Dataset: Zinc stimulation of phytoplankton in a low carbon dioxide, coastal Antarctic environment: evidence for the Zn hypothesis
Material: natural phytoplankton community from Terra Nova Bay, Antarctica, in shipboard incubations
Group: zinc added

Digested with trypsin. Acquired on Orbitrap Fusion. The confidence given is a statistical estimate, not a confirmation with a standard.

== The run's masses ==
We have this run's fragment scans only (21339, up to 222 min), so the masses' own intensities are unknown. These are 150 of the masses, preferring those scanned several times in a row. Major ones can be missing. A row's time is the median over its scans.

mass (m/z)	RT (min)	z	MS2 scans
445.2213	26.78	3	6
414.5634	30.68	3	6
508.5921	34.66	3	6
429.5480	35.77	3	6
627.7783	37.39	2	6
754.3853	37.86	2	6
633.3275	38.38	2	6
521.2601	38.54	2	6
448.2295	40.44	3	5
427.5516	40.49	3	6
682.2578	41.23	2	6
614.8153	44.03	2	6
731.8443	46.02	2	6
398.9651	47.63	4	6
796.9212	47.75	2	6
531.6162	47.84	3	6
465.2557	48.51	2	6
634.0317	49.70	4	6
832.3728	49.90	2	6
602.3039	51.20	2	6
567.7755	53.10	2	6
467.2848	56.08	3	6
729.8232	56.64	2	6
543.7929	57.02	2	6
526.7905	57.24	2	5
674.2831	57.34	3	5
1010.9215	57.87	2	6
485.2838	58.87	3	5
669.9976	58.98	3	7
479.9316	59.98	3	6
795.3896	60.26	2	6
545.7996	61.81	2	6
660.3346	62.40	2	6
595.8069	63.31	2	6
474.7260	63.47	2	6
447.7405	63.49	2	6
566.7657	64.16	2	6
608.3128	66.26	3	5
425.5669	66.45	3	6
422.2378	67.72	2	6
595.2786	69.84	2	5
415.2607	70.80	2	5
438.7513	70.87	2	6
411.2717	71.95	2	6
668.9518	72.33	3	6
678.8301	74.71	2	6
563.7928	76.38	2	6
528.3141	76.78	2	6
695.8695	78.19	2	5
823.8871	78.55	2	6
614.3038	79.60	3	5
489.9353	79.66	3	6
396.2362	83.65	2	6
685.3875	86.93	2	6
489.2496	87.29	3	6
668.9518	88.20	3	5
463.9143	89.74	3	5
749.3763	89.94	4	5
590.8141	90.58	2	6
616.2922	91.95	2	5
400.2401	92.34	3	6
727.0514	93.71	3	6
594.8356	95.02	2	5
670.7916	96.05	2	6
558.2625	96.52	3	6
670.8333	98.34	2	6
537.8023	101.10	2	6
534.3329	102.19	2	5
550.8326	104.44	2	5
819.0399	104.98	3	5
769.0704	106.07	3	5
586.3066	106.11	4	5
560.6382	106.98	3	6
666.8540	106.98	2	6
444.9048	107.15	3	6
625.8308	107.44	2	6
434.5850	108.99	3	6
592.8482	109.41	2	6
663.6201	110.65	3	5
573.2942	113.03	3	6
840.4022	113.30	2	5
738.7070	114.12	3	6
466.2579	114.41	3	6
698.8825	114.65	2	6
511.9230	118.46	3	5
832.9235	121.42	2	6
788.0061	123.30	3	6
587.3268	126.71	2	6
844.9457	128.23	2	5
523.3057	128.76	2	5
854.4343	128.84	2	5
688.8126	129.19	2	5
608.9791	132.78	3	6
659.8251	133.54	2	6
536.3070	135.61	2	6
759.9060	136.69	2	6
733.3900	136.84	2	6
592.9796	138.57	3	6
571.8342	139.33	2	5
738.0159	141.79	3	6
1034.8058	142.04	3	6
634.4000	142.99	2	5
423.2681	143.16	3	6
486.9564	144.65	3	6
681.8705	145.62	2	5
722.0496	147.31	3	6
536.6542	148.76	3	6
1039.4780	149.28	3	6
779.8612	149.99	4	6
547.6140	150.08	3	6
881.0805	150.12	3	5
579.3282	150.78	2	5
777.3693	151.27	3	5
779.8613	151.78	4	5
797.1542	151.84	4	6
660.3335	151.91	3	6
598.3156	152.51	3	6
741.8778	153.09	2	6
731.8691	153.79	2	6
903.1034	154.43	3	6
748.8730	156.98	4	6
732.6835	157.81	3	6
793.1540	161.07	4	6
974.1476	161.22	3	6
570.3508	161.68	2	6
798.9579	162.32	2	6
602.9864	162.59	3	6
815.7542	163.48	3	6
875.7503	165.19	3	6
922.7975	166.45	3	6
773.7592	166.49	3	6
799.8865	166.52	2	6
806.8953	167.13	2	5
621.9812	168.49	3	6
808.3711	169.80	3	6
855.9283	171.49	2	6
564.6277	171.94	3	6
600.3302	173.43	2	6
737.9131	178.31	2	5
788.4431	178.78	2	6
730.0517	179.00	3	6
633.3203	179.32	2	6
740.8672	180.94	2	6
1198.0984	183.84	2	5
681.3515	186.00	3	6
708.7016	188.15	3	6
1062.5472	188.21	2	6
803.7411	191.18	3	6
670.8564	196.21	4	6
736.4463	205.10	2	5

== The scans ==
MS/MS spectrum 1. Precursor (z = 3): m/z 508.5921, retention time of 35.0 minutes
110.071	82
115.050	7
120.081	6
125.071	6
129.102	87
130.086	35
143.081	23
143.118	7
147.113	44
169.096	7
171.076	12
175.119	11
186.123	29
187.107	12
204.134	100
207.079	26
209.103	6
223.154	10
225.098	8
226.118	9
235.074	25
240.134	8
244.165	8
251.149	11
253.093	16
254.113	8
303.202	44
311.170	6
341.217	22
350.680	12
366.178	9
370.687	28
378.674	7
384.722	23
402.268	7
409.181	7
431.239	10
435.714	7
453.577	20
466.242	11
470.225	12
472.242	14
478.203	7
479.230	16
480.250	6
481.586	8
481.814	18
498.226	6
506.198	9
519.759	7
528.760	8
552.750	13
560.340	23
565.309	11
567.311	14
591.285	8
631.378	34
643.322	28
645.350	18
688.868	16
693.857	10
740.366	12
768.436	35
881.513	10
Ranking:
* M[+15.9949]SGVDHIHAGTVVGK 99%
Matched peaks:
- 110.071: imm H
- 129.102: y1-H2O
- 130.086: y1-NH3
- 147.113: y1
- 171.076: b2-CH4SO
- 186.123: y2-H2O
- 187.107: y2-NH3
- 204.134: y2
- 207.079: a2
- 209.103: HA internal
- 223.154: HI-CO internal
- 225.098: DH-CO internal
- 235.074: b2
- 251.149: HI internal
- 253.093: DH internal
- 303.202: y3
- 366.178: DHI internal
- 378.674: b7 2+
- 384.722: y8 2+
- 402.268: y4
- 409.181: GVDH internal
- 506.198: b5
- 552.750: b11-H2O 2+
- 560.340: y6
- 567.311: y11 2+
- 631.378: y7
- 645.350: y13 2+
- 688.868: y14 2+
- 768.436: y8
- 881.513: y9

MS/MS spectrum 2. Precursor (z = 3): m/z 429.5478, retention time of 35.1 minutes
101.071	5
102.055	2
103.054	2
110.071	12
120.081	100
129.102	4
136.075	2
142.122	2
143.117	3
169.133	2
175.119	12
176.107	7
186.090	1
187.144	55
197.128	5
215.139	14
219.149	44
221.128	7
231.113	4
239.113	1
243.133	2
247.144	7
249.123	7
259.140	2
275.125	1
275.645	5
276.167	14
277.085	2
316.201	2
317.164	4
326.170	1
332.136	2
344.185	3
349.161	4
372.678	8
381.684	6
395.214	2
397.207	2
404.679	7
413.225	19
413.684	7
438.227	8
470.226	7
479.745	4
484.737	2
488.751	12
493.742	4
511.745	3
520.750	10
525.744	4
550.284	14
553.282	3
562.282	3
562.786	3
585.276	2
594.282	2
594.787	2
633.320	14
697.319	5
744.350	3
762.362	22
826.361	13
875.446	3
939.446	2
Ranking:
* VFTIEM[+15.9949]HHTR 99%
Matched peaks:
- 102.055: imm E
- 110.071: imm H
- 120.081: imm F
- 175.119: y1
- 187.144: TI-CO internal
- 197.128: TI-H2O internal
- 215.139: TI internal
- 219.149: a2
- 221.128: FT-CO internal
- 231.113: FT-H2O internal
- 239.113: HT internal
- 243.133: IE internal
- 247.144: b2
- 249.123: FT internal
- 259.140: y2-NH3
- 275.125: HH internal
- 275.645: y4 2+
- 276.167: y2
- 277.085: EM[+15.9949] internal
- 317.164: y5-CH4SO 2+
- 349.161: y5 2+
- 381.684: y6-CH4SO 2+
- 395.214: y3-H2O
- 404.679: y6-H2O 2+
- 413.225: y3
- 413.684: y6 2+
- 438.227: y7-CH4SO 2+
- 470.226: y7 2+
- 488.751: y8-CH4SO 2+
- 511.745: y8-H2O 2+
- 520.750: y8 2+
- 550.284: y4
- 562.282: y9-CH4SO 2+
- 562.786: y9-CH4SO 2+ isotope
- 585.276: y9-H2O 2+
- 594.282: y9 2+
- 594.787: y9 2+ isotope
- 633.320: y5-CH4SO
- 697.319: y5
- 762.362: y6-CH4SO
- 826.361: y6
- 875.446: y7-CH4SO
- 939.446: y7

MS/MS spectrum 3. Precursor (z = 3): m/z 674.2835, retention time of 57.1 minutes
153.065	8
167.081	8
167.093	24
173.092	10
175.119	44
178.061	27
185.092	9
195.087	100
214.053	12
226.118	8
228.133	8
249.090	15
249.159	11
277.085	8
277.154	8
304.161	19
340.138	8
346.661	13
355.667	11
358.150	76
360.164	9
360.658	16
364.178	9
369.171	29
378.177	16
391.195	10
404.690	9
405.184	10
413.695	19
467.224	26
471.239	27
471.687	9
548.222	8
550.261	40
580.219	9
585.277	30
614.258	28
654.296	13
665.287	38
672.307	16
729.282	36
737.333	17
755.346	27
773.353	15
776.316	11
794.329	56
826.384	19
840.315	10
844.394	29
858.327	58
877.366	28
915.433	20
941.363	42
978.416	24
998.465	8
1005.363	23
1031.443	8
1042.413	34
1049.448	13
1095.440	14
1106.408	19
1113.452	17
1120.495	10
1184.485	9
Ranking:
* GHYLNSTAATM[+15.9949]EDM[+15.9949]YER 99%
Matched peaks:
- 167.093: a2
- 173.092: TA internal
- 175.119: y1
- 195.087: b2
- 228.133: LN internal
- 249.090: TM[+15.9949] internal
- 249.159: YL-CO internal
- 277.085: M[+15.9949]E internal
- 277.154: YL internal
- 304.161: y2
- 340.138: b3-H2O
- 358.150: b3
- 378.177: b7-H2O 2+
- 391.195: YLN internal
- 413.695: b8-H2O 2+
- 467.224: y3
- 471.239: b4
- 550.261: y4-CH4SO
- 580.219: y9-H2O 2+
- 585.277: b5
- 614.258: y4
- 654.296: b6-H2O
- 665.287: y5-CH4SO
- 672.307: b6
- 729.282: y5
- 755.346: b7-H2O
- 773.353: b7
- 794.329: y6-CH4SO
- 826.384: b8-H2O
- 840.315: y6-H2O
- 844.394: b8
- 858.327: y6
- 915.433: b9
- 941.363: y7-CH4SO
- 998.465: b10-H2O
- 1005.363: y7
- 1042.413: y8-CH4SO
- 1106.408: y8
- 1113.452: y9-CH4SO
- 1184.485: y10-CH4SO

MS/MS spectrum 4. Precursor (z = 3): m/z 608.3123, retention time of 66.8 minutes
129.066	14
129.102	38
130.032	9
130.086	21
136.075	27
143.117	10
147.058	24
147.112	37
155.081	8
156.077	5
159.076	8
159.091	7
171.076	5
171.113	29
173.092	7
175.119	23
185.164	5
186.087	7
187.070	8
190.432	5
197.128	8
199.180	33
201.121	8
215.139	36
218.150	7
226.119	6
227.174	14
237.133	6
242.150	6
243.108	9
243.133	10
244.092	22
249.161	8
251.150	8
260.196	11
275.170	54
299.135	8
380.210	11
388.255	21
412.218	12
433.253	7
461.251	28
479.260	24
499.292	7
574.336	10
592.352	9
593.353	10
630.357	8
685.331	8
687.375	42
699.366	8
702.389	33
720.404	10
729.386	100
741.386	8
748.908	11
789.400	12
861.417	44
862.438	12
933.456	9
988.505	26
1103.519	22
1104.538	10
Ranking:
* EIVHLQAGQC[+57.0215]GNQIGAK 70%
* EIVHIQAGQC[+57.0215]GNQIGAK 30%
Matched peaks for the leading candidate:
- 129.102: y1-H2O
- 130.086: y1-NH3
- 147.112: y1
- 201.121: y2-NH3
- 215.139: a2
- 218.150: y2
- 242.150: IGA internal
- 243.133: b2
- 275.170: y3
- 388.255: y4
- 461.251: b4-H2O
- 479.260: b4
- 499.292: y5-NH3
- 574.336: b5-H2O
- 630.357: y6
- 687.375: y7
- 702.389: b6-H2O
- 720.404: b6
- 1103.519: y11

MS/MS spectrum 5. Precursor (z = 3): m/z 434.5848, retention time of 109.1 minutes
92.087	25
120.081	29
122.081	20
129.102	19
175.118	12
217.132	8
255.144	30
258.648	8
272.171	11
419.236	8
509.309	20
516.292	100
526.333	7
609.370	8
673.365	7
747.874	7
Ranking:
* KLAVNM[+15.9949]IPFPR 99%
Matched peaks:
- 120.081: imm F
- 175.118: y1
- 255.144: y2-NH3
- 258.648: y4 2+
- 272.171: y2
- 419.236: y3
- 509.309: b5-NH3
- 516.292: y4
- 526.333: b5
- 609.370: b6-CH4SO
- 673.365: b6

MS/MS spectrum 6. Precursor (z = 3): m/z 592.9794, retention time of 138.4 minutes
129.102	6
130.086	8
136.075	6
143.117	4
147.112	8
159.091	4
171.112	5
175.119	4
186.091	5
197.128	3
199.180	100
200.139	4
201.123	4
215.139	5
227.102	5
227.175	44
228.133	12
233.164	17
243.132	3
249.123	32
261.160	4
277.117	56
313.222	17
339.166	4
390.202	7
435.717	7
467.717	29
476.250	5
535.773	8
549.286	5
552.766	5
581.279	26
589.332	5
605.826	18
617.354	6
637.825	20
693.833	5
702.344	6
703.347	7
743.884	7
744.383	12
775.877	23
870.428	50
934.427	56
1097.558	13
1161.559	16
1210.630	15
Ranking:
* LLFELGGIPEREM[+15.9949]EK 99%
Matched peaks:
- 129.102: y1-H2O
- 130.086: y1-NH3
- 143.117: LG-CO internal
- 147.112: y1
- 171.112: LG internal
- 199.180: a2
- 215.139: EL-CO internal
- 227.102: PE internal
- 227.175: b2
- 228.133: LGG internal
- 233.164: LF-CO internal
- 243.132: EL internal
- 249.123: FE-CO internal
- 261.160: LF internal
- 277.117: FE internal
- 390.202: LFE internal
- 435.717: y7-CH4SO 2+
- 467.717: y7 2+
- 552.766: y9 2+
- 581.279: y10 2+
- 605.826: y11-CH4SO 2+
- 637.825: y11 2+
- 693.833: y12-NH3 2+
- 702.344: y12 2+
- 775.877: y13 2+
- 870.428: y7-CH4SO
- 934.427: y7
- 1097.558: y10-CH4SO
- 1161.559: y10

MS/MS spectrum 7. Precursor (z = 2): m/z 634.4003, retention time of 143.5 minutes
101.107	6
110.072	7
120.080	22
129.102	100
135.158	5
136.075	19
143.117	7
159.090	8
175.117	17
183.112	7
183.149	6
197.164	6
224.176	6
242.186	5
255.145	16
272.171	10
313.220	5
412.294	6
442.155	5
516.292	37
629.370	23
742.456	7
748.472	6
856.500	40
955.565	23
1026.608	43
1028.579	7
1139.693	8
Ranking:
* KLAVNLIPFPR 99%
Matched peaks:
- 101.107: a1
- 120.080: imm F
- 175.117: y1
- 224.176: b2-H2O
- 242.186: b2
- 255.145: y2-NH3
- 272.171: y2
- 313.220: b3
- 412.294: b4
- 516.292: y4
- 629.370: y5
- 742.456: y6
- 856.500: y7
- 955.565: y8
- 1026.608: y9
- 1139.693: y10

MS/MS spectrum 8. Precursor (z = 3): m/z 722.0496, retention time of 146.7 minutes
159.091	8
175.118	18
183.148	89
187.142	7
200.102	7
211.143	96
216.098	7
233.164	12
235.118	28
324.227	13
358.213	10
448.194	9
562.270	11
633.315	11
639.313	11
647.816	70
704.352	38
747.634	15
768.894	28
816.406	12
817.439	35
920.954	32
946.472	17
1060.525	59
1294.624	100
Ranking:
* LPLFSAAGLPHNEIAAQVC[+57.0215]R 99%
Matched peaks:
- 175.118: y1
- 183.148: a2
- 200.102: AQ internal
- 211.143: b2
- 235.118: PH internal
- 324.227: b3
- 358.213: PLF internal
- 562.270: y4
- 633.315: y5
- 639.313: y11-NH3 2+
- 647.816: y11 2+
- 704.352: y6
- 817.439: y7
- 920.954: y17 2+
- 946.472: y8
- 1060.525: y9
- 1294.624: y11

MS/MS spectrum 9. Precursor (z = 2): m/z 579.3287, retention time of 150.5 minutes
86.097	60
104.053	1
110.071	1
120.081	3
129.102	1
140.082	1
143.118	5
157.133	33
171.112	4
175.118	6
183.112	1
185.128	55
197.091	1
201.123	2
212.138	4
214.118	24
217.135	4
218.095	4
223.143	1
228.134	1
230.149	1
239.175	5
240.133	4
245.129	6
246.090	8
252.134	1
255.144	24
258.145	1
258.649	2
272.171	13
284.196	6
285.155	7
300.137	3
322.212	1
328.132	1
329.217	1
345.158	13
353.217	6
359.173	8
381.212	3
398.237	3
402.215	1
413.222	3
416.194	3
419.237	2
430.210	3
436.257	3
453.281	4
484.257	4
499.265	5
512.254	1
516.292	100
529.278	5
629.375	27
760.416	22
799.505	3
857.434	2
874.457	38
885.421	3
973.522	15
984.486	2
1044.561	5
Relative to scan 5, the neutral mass is about 144.09 Da lighter. Recurring here: scan 5's y1, y2, y3 and y4. Moved by the same mass: that scan's b6 to 529.278 (b5 here).
Ranking:
* LAVNMIPFPR 99%
Matched peaks:
- 86.097: imm L/I
- 104.053: imm M
- 120.081: imm F
- 143.118: AV-CO internal
- 157.133: a2
- 171.112: AV internal
- 175.118: y1
- 185.128: b2
- 214.118: VN internal
- 217.135: MI-CO internal
- 218.095: NM-CO internal
- 245.129: MI internal
- 246.090: NM internal
- 255.144: y2-NH3
- 272.171: y2
- 284.196: b3
- 285.155: AVN internal
- 345.158: VNM internal
- 359.173: NMI internal
- 381.212: b4-NH3
- 398.237: b4
- 402.215: y3-NH3
- 416.194: AVNM internal
- 419.237: y3
- 499.265: y4-NH3
- 512.254: b5-NH3
- 516.292: y4
- 529.278: b5
- 629.375: y5
- 760.416: y6
- 857.434: y7-NH3
- 874.457: y7
- 973.522: y8
- 1044.561: y9

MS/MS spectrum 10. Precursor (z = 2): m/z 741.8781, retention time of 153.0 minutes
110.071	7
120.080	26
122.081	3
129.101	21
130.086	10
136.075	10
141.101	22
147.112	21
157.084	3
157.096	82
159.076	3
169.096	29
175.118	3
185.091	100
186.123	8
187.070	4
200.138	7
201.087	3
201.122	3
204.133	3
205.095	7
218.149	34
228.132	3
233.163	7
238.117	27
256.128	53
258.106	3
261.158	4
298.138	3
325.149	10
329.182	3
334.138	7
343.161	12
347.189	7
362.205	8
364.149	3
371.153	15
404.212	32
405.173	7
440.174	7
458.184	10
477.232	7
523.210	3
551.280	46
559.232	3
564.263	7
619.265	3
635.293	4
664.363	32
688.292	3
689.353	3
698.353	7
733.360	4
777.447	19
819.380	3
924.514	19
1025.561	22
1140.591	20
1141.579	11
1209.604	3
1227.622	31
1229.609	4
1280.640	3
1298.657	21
Ranking:
* SPASDTFIIFGEAK 99%
Matched peaks:
- 120.080: imm F
- 129.101: y1-H2O
- 130.086: y1-NH3
- 141.101: PA-CO internal
- 147.112: y1
- 157.096: a2
- 159.076: AS internal
- 169.096: PA internal
- 185.091: b2
- 187.070: GE internal
- 200.138: y2-H2O
- 201.087: EA internal
- 201.122: y2-NH3
- 205.095: FG internal
- 218.149: y2
- 228.132: a3
- 233.163: FI-CO internal
- 238.117: b3-H2O
- 256.128: b3
- 258.106: GEA internal
- 261.158: FI internal
- 325.149: b4-H2O
- 329.182: y3-H2O
- 334.138: FGE internal
- 343.161: b4
- 347.189: y3
- 362.205: TFI internal
- 364.149: DTF internal
- 371.153: PASD internal
- 404.212: y4
- 405.173: FGEA internal
- 440.174: b5-H2O
- 458.184: b5
- 477.232: DTFI internal
- 551.280: y5
- 559.232: b6
- 619.265: PASDTF internal
- 664.363: y6
- 688.292: b7-H2O
- 689.353: y13-H2O 2+
- 698.353: y13 2+
- 733.360: p-NH3 2+
- 777.447: y7
- 819.380: b8
- 924.514: y8
- 1025.561: y9
- 1140.591: y10
- 1209.604: y11-H2O
- 1227.622: y11
- 1280.640: y12-H2O
- 1298.657: y12

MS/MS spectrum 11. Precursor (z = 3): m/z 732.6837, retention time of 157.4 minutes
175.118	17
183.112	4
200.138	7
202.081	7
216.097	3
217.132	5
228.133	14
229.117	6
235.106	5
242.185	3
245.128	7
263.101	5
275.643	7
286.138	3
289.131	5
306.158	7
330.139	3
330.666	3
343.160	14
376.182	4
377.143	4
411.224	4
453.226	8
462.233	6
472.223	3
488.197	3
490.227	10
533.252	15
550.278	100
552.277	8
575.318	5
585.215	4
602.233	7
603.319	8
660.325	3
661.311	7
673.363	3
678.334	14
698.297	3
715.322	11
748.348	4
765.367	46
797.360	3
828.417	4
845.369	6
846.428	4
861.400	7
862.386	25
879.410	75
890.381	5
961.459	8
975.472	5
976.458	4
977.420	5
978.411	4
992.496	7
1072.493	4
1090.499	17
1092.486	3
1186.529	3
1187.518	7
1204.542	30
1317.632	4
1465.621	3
Ranking:
* GGLDFLKDDENINSQPFMR 99%
Matched peaks:
- 175.118: y1
- 200.138: a3
- 202.081: NS internal
- 216.097: SQ internal
- 217.132: PF-CO internal
- 228.133: b3
- 229.117: LD internal
- 235.106: DF-CO internal
- 242.185: LK internal
- 245.128: PF internal
- 263.101: DF internal
- 275.643: y4 2+
- 286.138: GLD internal
- 289.131: y2-NH3
- 306.158: y2
- 330.139: NSQ internal
- 343.160: b4
- 376.182: LDF internal
- 453.226: y3
- 462.233: a5
- 488.197: KDDE internal
- 490.227: b5
- 533.252: y4-NH3
- 550.278: y4
- 661.311: y5-NH3
- 678.334: y5
- 748.348: y6-NH3
- 765.367: y6
- 797.360: y13 2+
- 828.417: b8-H2O
- 846.428: b8
- 861.400: y7-H2O
- 862.386: y7-NH3
- 879.410: y7
- 961.459: b9
- 975.472: y8-NH3
- 992.496: y8
- 1072.493: b10-H2O
- 1090.499: b10
- 1186.529: b11-H2O
- 1187.518: b11-NH3
- 1204.542: b11
- 1317.632: b12
- 1465.621: y12

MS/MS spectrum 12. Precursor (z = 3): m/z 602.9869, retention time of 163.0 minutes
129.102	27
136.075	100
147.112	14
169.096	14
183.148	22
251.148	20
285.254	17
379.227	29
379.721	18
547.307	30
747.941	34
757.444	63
Ranking:
* IHFMLSSYAPIISAEK 90%
Matched peaks:
- 129.102: y1-H2O
- 136.075: imm Y
- 147.112: y1
- 169.096: AP internal
- 251.148: b2
- 379.227: y7 2+
- 547.307: y5
- 757.444: y7

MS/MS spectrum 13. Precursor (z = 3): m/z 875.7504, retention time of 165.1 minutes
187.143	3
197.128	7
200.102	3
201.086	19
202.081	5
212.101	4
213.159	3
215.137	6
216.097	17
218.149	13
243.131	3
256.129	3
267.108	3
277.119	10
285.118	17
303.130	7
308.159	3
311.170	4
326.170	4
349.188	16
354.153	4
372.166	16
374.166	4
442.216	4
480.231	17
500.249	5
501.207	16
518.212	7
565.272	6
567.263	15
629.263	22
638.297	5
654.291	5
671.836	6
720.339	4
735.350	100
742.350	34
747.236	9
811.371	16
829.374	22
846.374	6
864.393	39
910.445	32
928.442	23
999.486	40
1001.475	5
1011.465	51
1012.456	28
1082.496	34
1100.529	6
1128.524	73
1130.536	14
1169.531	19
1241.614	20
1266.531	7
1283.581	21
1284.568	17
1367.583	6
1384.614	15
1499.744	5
Ranking:
* AYHEQLSVAEITNSAFEPASMMAK 99%
Matched peaks:
- 187.143: IT-CO internal
- 197.128: IT-H2O internal
- 201.086: AE internal
- 202.081: NS internal
- 215.137: IT internal
- 216.097: TN internal
- 218.149: y2
- 243.131: EI internal
- 256.129: PAS internal
- 267.108: HE internal
- 277.119: FE internal
- 285.118: TNS-H2O internal
- 303.130: TNS internal
- 349.188: y3
- 354.153: b3-H2O
- 372.166: b3
- 374.166: TNSA internal
- 480.231: y4
- 500.249: b9 2+
- 501.207: b4
- 518.212: PASMM internal
- 567.263: y5
- 629.263: b5
- 638.297: y6
- 671.836: b12 2+
- 720.339: b13-NH3 2+
- 735.350: y7
- 742.350: b6
- 811.371: b7-H2O
- 829.374: b7
- 846.374: y8-H2O
- 864.393: y8
- 910.445: b8-H2O
- 928.442: b8
- 999.486: b9
- 1011.465: y9
- 1082.496: y10
- 1100.529: a10
- 1128.524: b10
- 1169.531: y11
- 1241.614: b11
- 1266.531: y12-NH3
- 1283.581: y12
- 1367.583: y13-NH3
- 1384.614: y13

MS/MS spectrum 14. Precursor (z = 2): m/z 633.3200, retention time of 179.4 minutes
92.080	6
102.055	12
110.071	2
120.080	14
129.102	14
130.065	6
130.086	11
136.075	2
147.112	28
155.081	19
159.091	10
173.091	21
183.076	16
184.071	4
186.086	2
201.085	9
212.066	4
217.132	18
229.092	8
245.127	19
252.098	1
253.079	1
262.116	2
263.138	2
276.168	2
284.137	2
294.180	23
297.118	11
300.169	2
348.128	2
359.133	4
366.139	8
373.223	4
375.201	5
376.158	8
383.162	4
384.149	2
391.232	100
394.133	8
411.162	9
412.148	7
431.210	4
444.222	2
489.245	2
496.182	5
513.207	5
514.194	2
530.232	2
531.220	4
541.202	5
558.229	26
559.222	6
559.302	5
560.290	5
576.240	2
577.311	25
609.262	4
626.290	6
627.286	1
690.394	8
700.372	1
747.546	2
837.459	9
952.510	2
Ranking:
* EANNFLWPFK 99%
Matched peaks:
- 102.055: a1
- 120.080: imm F
- 129.102: y1-H2O
- 130.086: y1-NH3
- 147.112: y1
- 159.091: imm W
- 173.091: a2
- 183.076: b2-H2O
- 186.086: AN internal
- 201.085: b2
- 217.132: PF-CO internal
- 229.092: NN internal
- 245.127: PF internal
- 262.116: NF internal
- 276.168: y2-H2O
- 284.137: WP internal
- 294.180: y2
- 297.118: b3-H2O
- 300.169: LW internal
- 373.223: y3-H2O
- 375.201: NFL internal
- 376.158: NNF internal
- 391.232: y3
- 411.162: b4-H2O
- 412.148: b4-NH3
- 489.245: NNFL internal
- 558.229: b5-H2O
- 559.302: y4-H2O
- 560.290: y4-NH3
- 576.240: b5
- 577.311: y4
- 690.394: y5
- 837.459: y6

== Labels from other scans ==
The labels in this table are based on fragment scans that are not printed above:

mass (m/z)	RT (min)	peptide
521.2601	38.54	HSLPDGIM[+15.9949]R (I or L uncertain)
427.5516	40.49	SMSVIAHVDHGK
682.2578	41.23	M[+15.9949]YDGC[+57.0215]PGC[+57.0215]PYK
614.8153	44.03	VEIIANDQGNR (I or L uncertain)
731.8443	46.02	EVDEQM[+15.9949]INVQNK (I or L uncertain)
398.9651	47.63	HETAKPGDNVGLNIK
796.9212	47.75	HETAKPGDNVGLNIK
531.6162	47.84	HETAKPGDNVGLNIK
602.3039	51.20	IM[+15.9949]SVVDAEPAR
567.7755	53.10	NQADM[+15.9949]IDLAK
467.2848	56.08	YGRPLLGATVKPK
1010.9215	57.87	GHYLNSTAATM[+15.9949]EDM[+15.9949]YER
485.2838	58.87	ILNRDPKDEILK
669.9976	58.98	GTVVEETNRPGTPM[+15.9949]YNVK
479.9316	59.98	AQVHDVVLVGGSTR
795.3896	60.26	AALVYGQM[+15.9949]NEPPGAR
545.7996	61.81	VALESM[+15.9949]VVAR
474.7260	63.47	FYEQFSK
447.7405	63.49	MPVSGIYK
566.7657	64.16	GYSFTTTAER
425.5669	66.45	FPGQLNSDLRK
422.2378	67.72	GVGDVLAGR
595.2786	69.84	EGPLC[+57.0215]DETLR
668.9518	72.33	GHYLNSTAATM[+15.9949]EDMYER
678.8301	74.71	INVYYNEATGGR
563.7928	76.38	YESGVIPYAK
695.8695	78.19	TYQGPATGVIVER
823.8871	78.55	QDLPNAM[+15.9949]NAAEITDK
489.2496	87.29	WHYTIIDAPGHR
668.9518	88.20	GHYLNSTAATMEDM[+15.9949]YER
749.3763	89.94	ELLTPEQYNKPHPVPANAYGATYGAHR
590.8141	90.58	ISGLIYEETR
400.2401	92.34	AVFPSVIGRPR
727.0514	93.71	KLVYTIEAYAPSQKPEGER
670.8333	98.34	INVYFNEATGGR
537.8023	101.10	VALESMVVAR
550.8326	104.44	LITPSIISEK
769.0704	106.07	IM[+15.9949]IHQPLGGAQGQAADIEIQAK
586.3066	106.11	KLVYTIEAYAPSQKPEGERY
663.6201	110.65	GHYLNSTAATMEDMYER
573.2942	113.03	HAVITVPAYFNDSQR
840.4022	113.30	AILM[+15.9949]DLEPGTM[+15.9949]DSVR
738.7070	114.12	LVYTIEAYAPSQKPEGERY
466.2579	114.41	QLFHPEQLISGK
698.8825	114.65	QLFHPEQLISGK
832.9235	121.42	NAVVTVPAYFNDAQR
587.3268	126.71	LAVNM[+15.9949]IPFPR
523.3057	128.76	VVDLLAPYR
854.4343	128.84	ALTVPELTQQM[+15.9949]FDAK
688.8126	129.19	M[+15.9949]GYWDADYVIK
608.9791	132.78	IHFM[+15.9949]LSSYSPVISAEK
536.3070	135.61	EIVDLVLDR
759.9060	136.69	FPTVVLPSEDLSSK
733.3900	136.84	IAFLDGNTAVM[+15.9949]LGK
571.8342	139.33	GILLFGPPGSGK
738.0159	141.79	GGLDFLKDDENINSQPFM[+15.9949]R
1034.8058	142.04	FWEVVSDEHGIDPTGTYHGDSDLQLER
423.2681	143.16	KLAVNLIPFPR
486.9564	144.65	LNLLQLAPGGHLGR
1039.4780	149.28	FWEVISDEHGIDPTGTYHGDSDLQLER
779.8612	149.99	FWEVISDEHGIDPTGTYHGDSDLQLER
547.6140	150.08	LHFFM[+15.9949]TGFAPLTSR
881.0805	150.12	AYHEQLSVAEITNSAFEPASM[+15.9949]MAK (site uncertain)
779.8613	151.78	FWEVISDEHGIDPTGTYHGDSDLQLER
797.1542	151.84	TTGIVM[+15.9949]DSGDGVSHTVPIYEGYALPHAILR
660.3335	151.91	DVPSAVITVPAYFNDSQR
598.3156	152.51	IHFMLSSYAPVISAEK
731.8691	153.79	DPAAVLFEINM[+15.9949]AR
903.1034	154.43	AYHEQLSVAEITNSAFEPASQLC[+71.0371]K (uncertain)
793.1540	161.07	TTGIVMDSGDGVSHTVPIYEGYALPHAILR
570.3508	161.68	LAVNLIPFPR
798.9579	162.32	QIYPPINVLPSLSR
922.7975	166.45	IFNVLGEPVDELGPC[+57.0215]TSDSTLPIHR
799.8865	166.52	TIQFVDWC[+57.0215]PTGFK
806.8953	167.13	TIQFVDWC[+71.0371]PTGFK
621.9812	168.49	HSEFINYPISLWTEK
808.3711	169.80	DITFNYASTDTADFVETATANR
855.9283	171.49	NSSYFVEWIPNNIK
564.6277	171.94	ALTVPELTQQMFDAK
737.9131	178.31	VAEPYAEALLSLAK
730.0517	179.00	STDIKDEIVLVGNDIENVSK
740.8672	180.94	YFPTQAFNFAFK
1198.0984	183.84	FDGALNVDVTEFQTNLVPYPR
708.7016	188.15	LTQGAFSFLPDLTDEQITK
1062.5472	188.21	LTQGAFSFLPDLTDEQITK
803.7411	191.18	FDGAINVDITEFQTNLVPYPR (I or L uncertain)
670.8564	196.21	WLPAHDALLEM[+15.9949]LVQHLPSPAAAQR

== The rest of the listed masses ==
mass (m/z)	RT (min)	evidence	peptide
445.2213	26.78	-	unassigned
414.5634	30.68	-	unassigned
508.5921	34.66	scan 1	M[+15.9949]SGVDHIHAGTVVGK
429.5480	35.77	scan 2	VFTIEM[+15.9949]HHTR
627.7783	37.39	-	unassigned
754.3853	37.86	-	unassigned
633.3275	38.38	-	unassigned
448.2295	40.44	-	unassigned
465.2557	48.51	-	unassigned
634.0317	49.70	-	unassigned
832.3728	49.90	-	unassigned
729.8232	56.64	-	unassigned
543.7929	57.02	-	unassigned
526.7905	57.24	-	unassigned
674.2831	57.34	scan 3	GHYLNSTAATM[+15.9949]EDM[+15.9949]YER
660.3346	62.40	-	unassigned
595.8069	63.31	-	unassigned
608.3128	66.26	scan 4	EIVHLQAGQC[+57.0215]GNQIGAK (I or L uncertain)
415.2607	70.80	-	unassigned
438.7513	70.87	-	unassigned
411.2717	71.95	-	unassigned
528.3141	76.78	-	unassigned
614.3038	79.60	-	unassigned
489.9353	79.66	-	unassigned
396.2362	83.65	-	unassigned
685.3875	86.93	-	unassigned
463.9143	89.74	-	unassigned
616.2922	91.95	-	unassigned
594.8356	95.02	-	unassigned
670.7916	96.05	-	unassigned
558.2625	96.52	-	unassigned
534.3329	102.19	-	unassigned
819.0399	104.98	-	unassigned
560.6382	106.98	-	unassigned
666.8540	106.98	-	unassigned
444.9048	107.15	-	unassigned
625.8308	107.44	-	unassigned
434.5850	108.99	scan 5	KLAVNM[+15.9949]IPFPR
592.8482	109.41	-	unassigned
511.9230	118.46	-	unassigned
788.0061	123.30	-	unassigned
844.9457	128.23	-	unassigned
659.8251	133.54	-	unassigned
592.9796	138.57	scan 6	LLFELGGIPEREM[+15.9949]EK
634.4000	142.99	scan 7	KLAVNLIPFPR
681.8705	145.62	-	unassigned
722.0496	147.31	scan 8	LPLFSAAGLPHNEIAAQVC[+57.0215]R
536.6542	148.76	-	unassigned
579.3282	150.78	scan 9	LAVNMIPFPR
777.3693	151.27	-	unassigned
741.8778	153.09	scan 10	SPASDTFIIFGEAK
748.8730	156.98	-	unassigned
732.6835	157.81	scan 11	GGLDFLKDDENINSQPFMR
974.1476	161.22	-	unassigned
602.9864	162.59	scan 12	IHFMLSSYAPIISAEK
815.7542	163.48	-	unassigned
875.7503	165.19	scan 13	AYHEQLSVAEITNSAFEPASMMAK
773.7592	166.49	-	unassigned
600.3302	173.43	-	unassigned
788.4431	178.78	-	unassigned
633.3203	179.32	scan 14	EANNFLWPFK
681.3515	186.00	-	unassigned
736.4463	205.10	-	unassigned